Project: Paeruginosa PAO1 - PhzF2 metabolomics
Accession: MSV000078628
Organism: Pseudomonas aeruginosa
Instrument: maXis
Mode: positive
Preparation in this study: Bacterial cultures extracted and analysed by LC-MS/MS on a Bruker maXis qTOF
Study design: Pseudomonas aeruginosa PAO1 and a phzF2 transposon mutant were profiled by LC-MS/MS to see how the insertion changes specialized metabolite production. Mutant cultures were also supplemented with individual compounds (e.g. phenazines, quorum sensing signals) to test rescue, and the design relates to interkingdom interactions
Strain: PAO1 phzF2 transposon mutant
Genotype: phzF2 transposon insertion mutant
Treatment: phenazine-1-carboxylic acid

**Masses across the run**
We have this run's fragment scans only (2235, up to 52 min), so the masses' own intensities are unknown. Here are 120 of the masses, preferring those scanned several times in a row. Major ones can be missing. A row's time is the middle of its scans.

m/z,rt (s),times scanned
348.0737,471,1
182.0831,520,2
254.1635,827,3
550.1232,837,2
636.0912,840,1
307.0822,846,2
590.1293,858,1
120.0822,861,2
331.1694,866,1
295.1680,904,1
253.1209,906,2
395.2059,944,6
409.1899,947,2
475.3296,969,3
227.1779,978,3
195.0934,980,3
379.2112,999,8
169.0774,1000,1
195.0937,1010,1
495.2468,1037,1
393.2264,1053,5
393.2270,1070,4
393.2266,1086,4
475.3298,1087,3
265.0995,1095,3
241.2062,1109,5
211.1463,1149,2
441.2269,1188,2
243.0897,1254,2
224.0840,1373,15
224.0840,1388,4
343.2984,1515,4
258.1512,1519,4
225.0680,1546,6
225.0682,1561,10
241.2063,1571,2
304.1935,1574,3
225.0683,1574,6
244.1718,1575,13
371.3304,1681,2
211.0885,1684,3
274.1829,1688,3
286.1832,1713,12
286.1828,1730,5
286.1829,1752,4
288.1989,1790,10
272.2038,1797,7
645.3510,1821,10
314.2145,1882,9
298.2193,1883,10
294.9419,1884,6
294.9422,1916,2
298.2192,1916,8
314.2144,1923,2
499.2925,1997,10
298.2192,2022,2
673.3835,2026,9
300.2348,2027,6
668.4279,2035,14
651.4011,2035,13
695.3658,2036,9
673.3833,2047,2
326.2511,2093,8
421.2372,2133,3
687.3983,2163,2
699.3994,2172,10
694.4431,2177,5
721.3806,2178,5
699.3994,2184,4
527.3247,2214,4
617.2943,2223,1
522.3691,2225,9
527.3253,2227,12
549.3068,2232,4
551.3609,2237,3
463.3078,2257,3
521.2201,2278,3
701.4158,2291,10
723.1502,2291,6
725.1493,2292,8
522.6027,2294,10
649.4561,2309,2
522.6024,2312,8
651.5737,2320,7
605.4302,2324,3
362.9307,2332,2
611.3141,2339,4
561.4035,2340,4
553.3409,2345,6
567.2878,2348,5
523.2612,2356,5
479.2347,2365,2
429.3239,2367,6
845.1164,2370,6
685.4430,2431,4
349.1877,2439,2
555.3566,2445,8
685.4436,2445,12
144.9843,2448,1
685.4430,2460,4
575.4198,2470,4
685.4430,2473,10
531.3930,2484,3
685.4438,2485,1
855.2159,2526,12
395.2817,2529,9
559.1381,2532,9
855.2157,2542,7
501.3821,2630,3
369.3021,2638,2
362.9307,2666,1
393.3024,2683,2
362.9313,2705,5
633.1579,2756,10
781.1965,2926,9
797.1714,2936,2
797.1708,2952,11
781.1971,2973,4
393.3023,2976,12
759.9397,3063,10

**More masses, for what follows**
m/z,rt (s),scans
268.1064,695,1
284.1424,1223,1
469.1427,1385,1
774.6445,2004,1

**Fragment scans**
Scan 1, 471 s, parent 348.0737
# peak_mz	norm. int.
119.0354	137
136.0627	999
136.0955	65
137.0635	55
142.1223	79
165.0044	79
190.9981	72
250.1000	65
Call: [M+H]+ of C10H14N5O7P; best candidate, uncertain: adenosine 5'-monophosphate, Nc1ncnc2c1ncn2C1OC(COP(=O)(O)O)C(O)C1O. Estimated probability 0.56.
Chance of each structure for C10H14N5O7P [M+H]+: adenosine 5'-monophosphate, Nc1ncnc2c1ncn2C1OC(COP(=O)(O)O)C(O)C1O: 56%; 3'-AMP, Nc1ncnc2c1ncn2C1OC(CO)C(OP(=O)(O)O)C1O: 5%; 2'-Adenylic acid, Nc1ncnc2c1ncn2C1OC(CO)C(O)C1OP(=O)(O)O: 4%; other: 35%

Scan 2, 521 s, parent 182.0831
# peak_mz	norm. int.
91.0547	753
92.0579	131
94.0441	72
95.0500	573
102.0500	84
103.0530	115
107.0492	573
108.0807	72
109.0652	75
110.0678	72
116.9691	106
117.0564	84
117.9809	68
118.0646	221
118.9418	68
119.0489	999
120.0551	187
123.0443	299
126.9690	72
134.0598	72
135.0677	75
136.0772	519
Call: [M+H]+ of C9H11NO3. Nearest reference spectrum Tyrosine, C(c1ccc(O)cc1)C(N)C(=O)O; the fit is partial, so an isomer is as likely. Alternative with the same formula: 3-Hydroxyphenylalanine (NC(Cc1cccc(O)c1)C(=O)O).
Fragment ions: 136.0772 C8H10NO+; 123.0443 C7H7O2+; 119.0489 C8H7O+; 118.0646 C8H8N+; 109.0652 C7H9O+; 107.0492 C7H7O+; 103.0530 C8H7+; 95.0500 C6H7O+; 91.0547 C7H7+

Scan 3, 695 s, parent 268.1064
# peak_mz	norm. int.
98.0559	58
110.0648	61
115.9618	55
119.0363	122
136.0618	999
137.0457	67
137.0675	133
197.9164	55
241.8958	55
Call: [M+H]+ of C10H13N5O4, probably Adenosine, Nc1ncnc2c1ncn2C1OC(CO)C(O)C1O. Estimated probability 0.89. Class: Purine nucleosides.
Chance of each structure for C10H13N5O4 [M+H]+: Adenosine, Nc1ncnc2c1ncn2C1OC(CO)C(O)C1O: 89%; other: 11%
Fragment ions: 137.0457 C5H5N4O+; 136.0618 C5H6N5+ protonated adenine; 119.0363 C5H3N4+

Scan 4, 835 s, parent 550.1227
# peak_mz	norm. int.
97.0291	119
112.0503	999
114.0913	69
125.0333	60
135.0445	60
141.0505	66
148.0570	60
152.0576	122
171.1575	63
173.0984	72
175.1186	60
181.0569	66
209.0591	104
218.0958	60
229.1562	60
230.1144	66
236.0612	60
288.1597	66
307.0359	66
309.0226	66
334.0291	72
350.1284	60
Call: Tentatively Nc1ccn(C2OC(COP(=O)(O)OC3C(O)C(CO)OC3n3ccc(=O)[nH]c3=O)C(O)C2O)c(=O)n1 or a related isomer (C18H24N5O13P, [M+H]+). Estimated probability 0.51. Class: Pyrimidine nucleotides. A better scan would help confirm this.
Fragment ions: 175.1186 C6H15N4O2+; 141.0505 C2H9N2O5+; 114.0913 C6H12NO+; 112.0503 C4H6N3O+; 97.0291 C5H5O2+

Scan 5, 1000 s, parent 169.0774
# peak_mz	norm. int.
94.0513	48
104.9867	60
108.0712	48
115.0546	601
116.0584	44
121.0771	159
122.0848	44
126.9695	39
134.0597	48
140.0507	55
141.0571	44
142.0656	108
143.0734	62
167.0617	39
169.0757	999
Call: [M+H]+ of C11H8N2; best candidate, uncertain: Norharman, c1ccc2c(c1)[nH]c1cnccc12. Estimated probability 0.59.
Chance of each structure for C11H8N2 [M+H]+: Norharman, c1ccc2c(c1)[nH]c1cnccc12: 59%; Carboline, c1ccc2c(c1)[nH]c1ncccc12: 4%; other: 37%
Fragment ions: 169.0757 C11H9N2+ (precursor); 142.0656 C10H8N+; 140.0507 C10H6N+; 115.0546 C9H7+

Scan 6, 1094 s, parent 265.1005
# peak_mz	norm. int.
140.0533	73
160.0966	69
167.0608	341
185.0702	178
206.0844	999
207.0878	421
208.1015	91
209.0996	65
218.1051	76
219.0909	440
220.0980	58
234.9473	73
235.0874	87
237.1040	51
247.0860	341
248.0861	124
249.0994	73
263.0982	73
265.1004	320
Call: [M+H]+ of C16H12N2O2, probably Perlolyrine, OCc1ccc(-c2nccc3c2[nH]c2ccccc23)o1. Estimated probability 0.73.
Chance of each structure for C16H12N2O2 [M+H]+: Perlolyrine, OCc1ccc(-c2nccc3c2[nH]c2ccccc23)o1: 73%; other: 27%
Fragment ions: 247.0860 C16H11N2O+; 237.1040 C15H13N2O+; 235.0874 C15H11N2O+; 219.0909 C15H11N2+; 185.0702 C11H9N2O+; 167.0608 C11H7N2+

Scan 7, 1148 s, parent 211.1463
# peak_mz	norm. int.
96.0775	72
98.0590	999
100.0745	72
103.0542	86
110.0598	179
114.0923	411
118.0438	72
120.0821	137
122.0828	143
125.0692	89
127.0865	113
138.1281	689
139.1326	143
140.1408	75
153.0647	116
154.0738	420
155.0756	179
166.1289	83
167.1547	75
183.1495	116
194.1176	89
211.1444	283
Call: [M+H]+ of C11H18N2O2; probably Cyclo(proline-leucine), CC(C)CC1NC(=O)C2CCCN2C1=O or a near isomer. Estimated probability 0.75.
Chance of each structure for C11H18N2O2 [M+H]+: Cyclo(proline-leucine), CC(C)CC1NC(=O)C2CCCN2C1=O: 33%; other: 67%
Fragment ions: 211.1444 C11H19N2O2+ (precursor); 194.1176 C11H16NO2+; 183.1495 C10H19N2O+; 167.1547 C10H19N2+; 153.0647 C7H9N2O2+; 138.1281 C9H16N+; 127.0865 C6H11N2O+; 120.0821 C8H10N+; 114.0923 C6H12NO+; 110.0598 C6H8NO+; 103.0542 C8H7+; 100.0745 C5H10NO+; 98.0590 C5H8NO+

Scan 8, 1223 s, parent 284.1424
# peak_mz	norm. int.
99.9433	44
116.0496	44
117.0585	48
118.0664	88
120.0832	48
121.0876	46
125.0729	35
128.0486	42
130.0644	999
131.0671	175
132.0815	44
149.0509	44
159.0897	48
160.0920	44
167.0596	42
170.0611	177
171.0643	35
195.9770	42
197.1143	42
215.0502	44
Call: cyclo(L-Trp-L-Pro), O=C1NC(Cc2c[nH]c3ccccc23)C(=O)N2CCCC12 or a close isomer (C16H17N3O2, [M+H]+). Estimated probability 0.94. Class: Carboxylic acids and derivatives.
Fragment ions: 170.0611 C11H8NO+; 167.0596 C11H7N2+; 132.0815 C9H10N+; 130.0644 C9H8N+; 128.0486 C9H6N+; 118.0664 C8H8N+; 116.0496 C8H6N+

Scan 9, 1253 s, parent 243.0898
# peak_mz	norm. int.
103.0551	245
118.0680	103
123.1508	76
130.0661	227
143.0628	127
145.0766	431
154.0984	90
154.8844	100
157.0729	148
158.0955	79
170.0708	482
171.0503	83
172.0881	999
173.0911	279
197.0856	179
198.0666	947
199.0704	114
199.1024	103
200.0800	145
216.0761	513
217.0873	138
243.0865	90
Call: [M+H]+ of C12H10N4O2. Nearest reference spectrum lumichrome, c12nc3cc(C)c(C)cc3nc1[nH]c(=O)[nH]c2=O; the fit is partial, so an isomer is as likely. (Pteridines and derivatives).
Fragment ions: 243.0865 C12H11N4O2+ (precursor); 216.0761 C11H10N3O2+; 200.0800 C11H10N3O+; 198.0666 C11H8N3O+; 172.0881 C10H10N3+; 170.0708 C10H8N3+; 145.0766 C9H9N2+; 130.0661 C9H8N+; 103.0551 C8H7+

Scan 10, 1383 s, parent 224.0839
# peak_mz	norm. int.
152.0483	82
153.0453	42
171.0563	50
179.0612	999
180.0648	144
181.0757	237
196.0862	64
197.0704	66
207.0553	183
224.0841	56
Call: Tentative: phenazine-1-carboxamide (C13H9N3O, [M+H]+), NC(=O)c1cccc2nc3ccccc3nc12, or a close isomer. Class: Organoheterocyclic compounds > Diazanaphthalenes.
Fragment ions: 224.0841 C13H10N3O+ (precursor); 207.0553 C13H7N2O+; 197.0704 C12H9N2O+; 179.0612 C12H7N2+; 171.0563 C10H7N2O+; 152.0483 C11H6N+

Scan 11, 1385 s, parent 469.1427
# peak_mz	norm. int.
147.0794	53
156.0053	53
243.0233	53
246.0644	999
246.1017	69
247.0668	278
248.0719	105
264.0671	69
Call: [2M+Na]+ of C13H9N3O, probably phenazine-1-carboxamide, NC(=O)c1cccc2nc3ccccc3nc12. This ion alone may not settle the call. Estimated probability 0.88.

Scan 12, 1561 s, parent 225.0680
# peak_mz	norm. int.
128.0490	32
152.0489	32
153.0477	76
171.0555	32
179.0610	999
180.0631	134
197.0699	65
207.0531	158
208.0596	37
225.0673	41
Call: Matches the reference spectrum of phenazine-1-carboxylic acid. Formula C13H8N2O2, ion [M+H]+, structure O=C(O)c1cccc2nc3ccccc3nc12. Compound class: Organoheterocyclic compounds / Diazanaphthalenes.
Fragment ions: 225.0673 C13H9N2O2+ (precursor); 197.0699 C12H9N2O+; 179.0610 C12H7N2+; 171.0555 C10H7N2O+; 152.0489 C11H6N+; 128.0490 C9H6N+

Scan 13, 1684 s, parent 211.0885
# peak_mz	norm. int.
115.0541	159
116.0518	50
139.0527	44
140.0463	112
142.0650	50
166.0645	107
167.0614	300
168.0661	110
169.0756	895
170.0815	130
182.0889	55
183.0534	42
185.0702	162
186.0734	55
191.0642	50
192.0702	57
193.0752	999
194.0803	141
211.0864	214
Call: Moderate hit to 1-acetyl beta carboline, CC(=O)c1nccc2c1[nH]c1ccccc12; C13H10N2O as [M+H]+. The formula is firmer than the structure. Class: Alkaloids and derivatives / Harmala alkaloids.
Fragment ions: 211.0864 C13H11N2O+ (precursor); 193.0752 C13H9N2+; 185.0702 C11H9N2O+; 169.0756 C11H9N2+; 167.0614 C11H7N2+; 166.0645 C12H8N+

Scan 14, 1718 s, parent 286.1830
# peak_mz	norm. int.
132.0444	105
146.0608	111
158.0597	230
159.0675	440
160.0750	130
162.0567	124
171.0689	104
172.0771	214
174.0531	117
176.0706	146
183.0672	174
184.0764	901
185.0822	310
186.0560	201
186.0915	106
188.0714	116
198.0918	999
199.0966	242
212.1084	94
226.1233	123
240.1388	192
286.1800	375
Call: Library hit: CCCCCC=CCc1c(C)c(O)c2ccccc2[n+]1[O-]; C18H23NO2; [M+H]+.
Fragment ions: 286.1800 C18H24NO2+ (precursor); 240.1388 C16H18NO+; 226.1233 C15H16NO+; 212.1084 C14H14NO+; 198.0918 C13H12NO+; 188.0714 C11H10NO2+; 186.0915 C12H12NO+; 186.0560 C11H8NO2+; 184.0764 C12H10NO+; 176.0706 C10H10NO2+; 172.0771 C11H10NO+; 162.0567 C9H8NO2+; 160.0750 C10H10NO+; 158.0597 C10H8NO+; 146.0608 C9H8NO+; 132.0444 C8H6NO+

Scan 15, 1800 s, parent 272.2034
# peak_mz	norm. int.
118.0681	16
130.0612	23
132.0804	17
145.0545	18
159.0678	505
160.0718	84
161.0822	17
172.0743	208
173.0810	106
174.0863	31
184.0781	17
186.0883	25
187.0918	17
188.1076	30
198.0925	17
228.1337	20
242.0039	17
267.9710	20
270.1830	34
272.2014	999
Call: [M+H]+ of C18H25NO; best candidate, uncertain: 2-Nonylquinolin-4(1h)-One, CCCCCCCCCc1cc(=O)c2ccccc2[nH]1. Estimated probability 0.68. Class: Quinolines and derivatives. A better scan would help confirm this.
Chance of each structure for C18H25NO [M+H]+: 2-Nonylquinolin-4(1h)-One, CCCCCCCCCc1cc(=O)c2ccccc2[nH]1: 68%; other: 32%
Fragment ions: 272.2014 C18H26NO+ (precursor); 188.1076 C12H14NO+; 172.0743 C11H10NO+

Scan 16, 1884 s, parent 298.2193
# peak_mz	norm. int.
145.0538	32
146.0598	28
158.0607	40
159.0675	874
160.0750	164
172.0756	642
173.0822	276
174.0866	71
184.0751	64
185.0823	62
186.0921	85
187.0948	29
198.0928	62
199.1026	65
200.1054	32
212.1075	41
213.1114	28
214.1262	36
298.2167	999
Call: [M+H]+ of C20H27NO; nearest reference CCCCCCCCC=CCc1cc(=O)c2ccccc2[nH]1, or a close isomer. Branching and double-bond position are not determined by this spectrum.
Fragment ions: 298.2167 C20H28NO+ (precursor); 198.0928 C13H12NO+; 186.0921 C12H12NO+; 184.0751 C12H10NO+; 172.0756 C11H10NO+; 160.0750 C10H10NO+; 158.0607 C10H8NO+

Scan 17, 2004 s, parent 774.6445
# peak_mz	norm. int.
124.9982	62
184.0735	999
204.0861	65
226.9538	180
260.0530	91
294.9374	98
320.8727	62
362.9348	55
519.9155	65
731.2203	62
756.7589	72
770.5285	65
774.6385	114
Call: ether phosphatidylcholine; PC O-36:1; C44H88NO7P; [M+H]+.
Fragment ions: 774.6385 C44H89NO7P+ (precursor); 184.0735 C5H15NO4P+

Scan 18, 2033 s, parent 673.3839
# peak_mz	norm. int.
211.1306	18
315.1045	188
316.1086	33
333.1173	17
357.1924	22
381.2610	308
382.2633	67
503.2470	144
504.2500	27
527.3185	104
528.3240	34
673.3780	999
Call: Tentatively Rha-Rha-C10-C10, CCCCCCCC(CC(=O)O)OC(=O)CC(CCCCCCC)OC1OC(C)C(O)C(O)C1OC1OC(C)C(O)C(O)C1O or a related isomer (C32H58O13, [M+Na]+). Estimated probability 0.67. Class: Fatty Acyls.
Fragment ions: 673.3780 C32H58NaO13+ (precursor); 527.3185 C26H48NaO9+; 357.1924 C18H29O7+; 211.1306 C10H20NaO3+

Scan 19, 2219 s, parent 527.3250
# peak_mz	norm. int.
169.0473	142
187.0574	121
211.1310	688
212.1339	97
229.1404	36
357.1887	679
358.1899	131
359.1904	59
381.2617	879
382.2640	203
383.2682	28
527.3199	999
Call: [M+Na]+ of C26H48O9; probably Rha-C10-C10, CCCCCCCC(CC(=O)O)OC(=O)CC(CCCCCCC)OC1OC(C)C(O)C(O)C1O or a near isomer. Estimated probability 0.81. Class: Fatty Acyls.
Fragment ions: 527.3199 C26H48NaO9+ (precursor); 381.2617 C20H38NaO5+; 229.1404 C10H22NaO4+; 187.0574 C6H12NaO5+; 169.0473 C6H10NaO4+

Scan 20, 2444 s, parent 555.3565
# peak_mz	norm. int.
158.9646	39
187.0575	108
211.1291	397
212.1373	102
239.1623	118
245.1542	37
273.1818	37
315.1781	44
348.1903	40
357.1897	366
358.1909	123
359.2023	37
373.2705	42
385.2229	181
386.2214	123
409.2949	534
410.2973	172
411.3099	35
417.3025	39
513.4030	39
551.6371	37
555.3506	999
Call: Tentatively CCCCCCCCCC(CC(=O)O)OC(=O)CC(CCCCCCC)OC1OC(C)C(O)C(O)C1O or a related isomer (C28H52O9, [M+Na]+). Estimated probability 0.52. Class: Fatty Acyls.
Chance of each structure for C28H52O9 [M+Na]+: CCCCCCCCCC(CC(=O)O)OC(=O)CC(CCCCCCC)OC1OC(C)C(O)C(O)C1O: 40%; CCCCCCCCCC(CC(=O)OC(CCCCCCC)CC(=O)O)OC1OC(C)C(O)C(O)C1O: 15%; other: 45%
Fragment ions: 555.3506 C28H52NaO9+ (precursor); 417.3025 C26H41O4+; 373.2705 C22H38NaO3+; 359.2023 C16H32NaO7+; 273.1818 C16H26NaO2+; 245.1542 C16H21O2+; 211.1291 C10H20NaO3+; 187.0575 C6H12NaO5+

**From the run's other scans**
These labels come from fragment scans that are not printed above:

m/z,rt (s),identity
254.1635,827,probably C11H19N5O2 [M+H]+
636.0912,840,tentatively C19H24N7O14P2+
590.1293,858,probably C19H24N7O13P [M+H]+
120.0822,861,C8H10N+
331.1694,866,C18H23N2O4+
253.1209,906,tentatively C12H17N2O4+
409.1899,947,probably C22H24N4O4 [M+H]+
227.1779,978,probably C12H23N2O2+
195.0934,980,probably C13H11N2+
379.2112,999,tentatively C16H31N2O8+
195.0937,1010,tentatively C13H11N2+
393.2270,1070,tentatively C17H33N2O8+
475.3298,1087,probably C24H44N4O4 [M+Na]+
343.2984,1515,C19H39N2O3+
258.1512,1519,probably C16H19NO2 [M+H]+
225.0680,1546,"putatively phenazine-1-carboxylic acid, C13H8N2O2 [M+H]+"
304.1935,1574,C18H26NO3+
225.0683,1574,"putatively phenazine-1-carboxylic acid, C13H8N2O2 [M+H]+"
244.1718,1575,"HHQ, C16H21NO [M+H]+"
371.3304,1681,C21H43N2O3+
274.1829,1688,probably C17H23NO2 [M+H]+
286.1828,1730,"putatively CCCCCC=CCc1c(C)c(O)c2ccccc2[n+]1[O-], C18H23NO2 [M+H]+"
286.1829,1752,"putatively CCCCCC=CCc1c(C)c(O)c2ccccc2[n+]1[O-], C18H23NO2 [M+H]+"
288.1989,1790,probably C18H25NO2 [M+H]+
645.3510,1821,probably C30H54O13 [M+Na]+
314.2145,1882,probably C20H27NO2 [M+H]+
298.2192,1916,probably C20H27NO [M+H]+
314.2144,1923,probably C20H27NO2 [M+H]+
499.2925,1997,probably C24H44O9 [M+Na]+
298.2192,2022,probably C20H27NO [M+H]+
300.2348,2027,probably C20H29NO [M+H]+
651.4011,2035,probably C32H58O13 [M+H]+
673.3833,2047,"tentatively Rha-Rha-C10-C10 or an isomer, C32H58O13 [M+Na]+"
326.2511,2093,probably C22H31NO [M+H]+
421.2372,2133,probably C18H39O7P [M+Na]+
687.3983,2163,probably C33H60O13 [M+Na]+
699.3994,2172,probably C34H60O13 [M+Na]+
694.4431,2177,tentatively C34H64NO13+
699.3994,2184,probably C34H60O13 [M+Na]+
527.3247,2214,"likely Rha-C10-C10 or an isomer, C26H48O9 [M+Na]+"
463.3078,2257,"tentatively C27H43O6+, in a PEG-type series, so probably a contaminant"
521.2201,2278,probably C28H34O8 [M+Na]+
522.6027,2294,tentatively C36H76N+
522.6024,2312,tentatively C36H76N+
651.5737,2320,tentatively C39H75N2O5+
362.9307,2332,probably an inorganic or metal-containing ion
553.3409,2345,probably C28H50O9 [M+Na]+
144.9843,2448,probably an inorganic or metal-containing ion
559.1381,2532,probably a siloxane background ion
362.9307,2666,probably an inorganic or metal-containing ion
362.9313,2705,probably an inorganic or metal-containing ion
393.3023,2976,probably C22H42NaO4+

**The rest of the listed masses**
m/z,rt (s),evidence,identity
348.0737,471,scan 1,"tentatively adenosine 5'-monophosphate, C10H14N5O7P [M+H]+"
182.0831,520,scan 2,"tentatively Tyrosine or an isomer, C9H11NO3 [M+H]+"
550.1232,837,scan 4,"tentatively Nc1ccn(C2OC(COP(=O)(O)OC3C(O)C(CO)OC3n3ccc(=O)[nH]c3=O)C(O)C2O)c(=O)n1 or an isomer, C18H24N5O13P [M+H]+"
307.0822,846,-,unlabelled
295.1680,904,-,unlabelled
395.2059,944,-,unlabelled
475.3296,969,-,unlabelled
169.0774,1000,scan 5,"tentatively Norharman, C11H8N2 [M+H]+"
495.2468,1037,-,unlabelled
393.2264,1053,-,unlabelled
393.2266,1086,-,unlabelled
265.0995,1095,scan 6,"likely Perlolyrine, C16H12N2O2 [M+H]+"
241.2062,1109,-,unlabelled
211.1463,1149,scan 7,"likely Cyclo(proline-leucine) or an isomer, C11H18N2O2 [M+H]+"
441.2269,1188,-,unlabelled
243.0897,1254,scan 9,"tentatively lumichrome or an isomer, C12H10N4O2 [M+H]+"
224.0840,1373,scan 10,"tentatively phenazine-1-carboxamide or an isomer, C13H9N3O [M+H]+"
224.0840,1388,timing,probably [M+H]+ of the molecule that gives 469.1427 (likely phenazine-1-carboxamide)
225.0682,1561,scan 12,"putatively phenazine-1-carboxylic acid, C13H8N2O2 [M+H]+"
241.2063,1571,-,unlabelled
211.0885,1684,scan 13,"tentatively 1-acetyl beta carboline or an isomer, C13H10N2O [M+H]+"
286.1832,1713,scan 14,"putatively CCCCCC=CCc1c(C)c(O)c2ccccc2[n+]1[O-], C18H23NO2 [M+H]+"
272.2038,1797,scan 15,"tentatively 2-Nonylquinolin-4(1h)-One, C18H25NO [M+H]+"
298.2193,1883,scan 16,"tentatively CCCCCCCCC=CCc1cc(=O)c2ccccc2[nH]1 or an isomer, C20H27NO [M+H]+"
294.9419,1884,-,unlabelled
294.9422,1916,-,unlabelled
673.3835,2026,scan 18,"tentatively Rha-Rha-C10-C10 or an isomer, C32H58O13 [M+Na]+"
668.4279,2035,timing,probably [M+NH4]+ of the molecule that gives 651.4011 (C32H58O13)
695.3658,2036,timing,probably [M+2Na-H]+ of the molecule that gives 651.4011 (C32H58O13)
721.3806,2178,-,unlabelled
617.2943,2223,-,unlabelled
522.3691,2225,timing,probably [M+NH4]+ of the molecule that gives 527.3253 (likely Rha-C10-C10 or an isomer)
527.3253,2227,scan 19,"likely Rha-C10-C10 or an isomer, C26H48O9 [M+Na]+"
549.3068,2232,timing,probably [M+2Na-H]+ of the molecule that gives 527.3253 (likely Rha-C10-C10 or an isomer)
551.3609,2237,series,"likely an ethoxylated polymer, in a series 44.026 Da apart in neutral mass"
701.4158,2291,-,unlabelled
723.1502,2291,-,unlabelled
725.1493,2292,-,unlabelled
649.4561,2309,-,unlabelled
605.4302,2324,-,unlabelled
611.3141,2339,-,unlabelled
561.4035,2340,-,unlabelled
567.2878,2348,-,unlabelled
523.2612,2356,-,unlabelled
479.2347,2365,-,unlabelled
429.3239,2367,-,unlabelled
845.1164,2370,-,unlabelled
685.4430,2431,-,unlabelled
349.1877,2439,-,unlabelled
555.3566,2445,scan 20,"tentatively CCCCCCCCCC(CC(=O)O)OC(=O)CC(CCCCCCC)OC1OC(C)C(O)C(O)C1O or an isomer, C28H52O9 [M+Na]+"
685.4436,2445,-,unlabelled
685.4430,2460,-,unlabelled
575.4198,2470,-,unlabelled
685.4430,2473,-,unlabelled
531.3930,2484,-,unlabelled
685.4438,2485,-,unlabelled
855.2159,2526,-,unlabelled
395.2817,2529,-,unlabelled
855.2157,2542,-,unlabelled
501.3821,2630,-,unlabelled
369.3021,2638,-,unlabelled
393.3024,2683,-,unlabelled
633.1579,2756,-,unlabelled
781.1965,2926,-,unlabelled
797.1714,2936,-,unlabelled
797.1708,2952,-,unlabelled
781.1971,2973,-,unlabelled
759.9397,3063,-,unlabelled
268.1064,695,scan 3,"likely Adenosine, C10H13N5O4 [M+H]+"
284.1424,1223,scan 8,"cyclo(L-Trp-L-Pro) or an isomer, C16H17N3O2 [M+H]+"
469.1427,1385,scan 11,"likely phenazine-1-carboxamide, C13H9N3O [2M+Na]+"
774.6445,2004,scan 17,"PC O-36:1, C44H88NO7P [M+H]+"

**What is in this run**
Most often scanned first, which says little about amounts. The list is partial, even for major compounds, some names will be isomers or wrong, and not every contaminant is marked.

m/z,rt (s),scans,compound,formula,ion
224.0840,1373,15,tentatively phenazine-1-carboxamide or an isomer,C13H9N3O,[M+H]+
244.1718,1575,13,HHQ,C16H21NO,[M+H]+
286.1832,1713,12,putatively CCCCCC=CCc1c(C)c(O)c2ccccc2[n+]1[O-],C18H23NO2,[M+H]+
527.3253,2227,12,likely Rha-C10-C10 or an isomer,C26H48O9,[M+Na]+
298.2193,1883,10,tentatively CCCCCCCCC=CCc1cc(=O)c2ccccc2[nH]1 or an isomer,C20H27NO,[M+H]+
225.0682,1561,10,putatively phenazine-1-carboxylic acid,C13H8N2O2,[M+H]+
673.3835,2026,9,tentatively Rha-Rha-C10-C10 or an isomer,C32H58O13,[M+Na]+
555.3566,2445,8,tentatively CCCCCCCCCC(CC(=O)O)OC(=O)CC(CCCCCCC)OC1OC(C)C(O)C(O)C1O or an isomer,C28H52O9,[M+Na]+
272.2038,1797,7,tentatively 2-Nonylquinolin-4(1h)-One,C18H25NO,[M+H]+
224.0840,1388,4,likely phenazine-1-carboxamide,C13H9N3O,probably [M+H]+
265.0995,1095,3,likely Perlolyrine,C16H12N2O2,[M+H]+
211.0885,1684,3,tentatively 1-acetyl beta carboline or an isomer,C13H10N2O,[M+H]+
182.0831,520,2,tentatively Tyrosine or an isomer,C9H11NO3,[M+H]+
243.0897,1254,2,tentatively lumichrome or an isomer,C12H10N4O2,[M+H]+
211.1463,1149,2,likely Cyclo(proline-leucine) or an isomer,C11H18N2O2,[M+H]+
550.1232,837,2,tentatively Nc1ccn(C2OC(COP(=O)(O)OC3C(O)C(CO)OC3n3ccc(=O)[nH]c3=O)C(O)C2O)c(=O)n1 or an isomer,C18H24N5O13P,[M+H]+
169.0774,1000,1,tentatively Norharman,C11H8N2,[M+H]+
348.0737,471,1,tentatively adenosine 5'-monophosphate,C10H14N5O7P,[M+H]+
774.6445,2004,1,PC O-36:1,C44H88NO7P,[M+H]+
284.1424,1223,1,cyclo(L-Trp-L-Pro) or an isomer,C16H17N3O2,[M+H]+
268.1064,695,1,likely Adenosine,C10H13N5O4,[M+H]+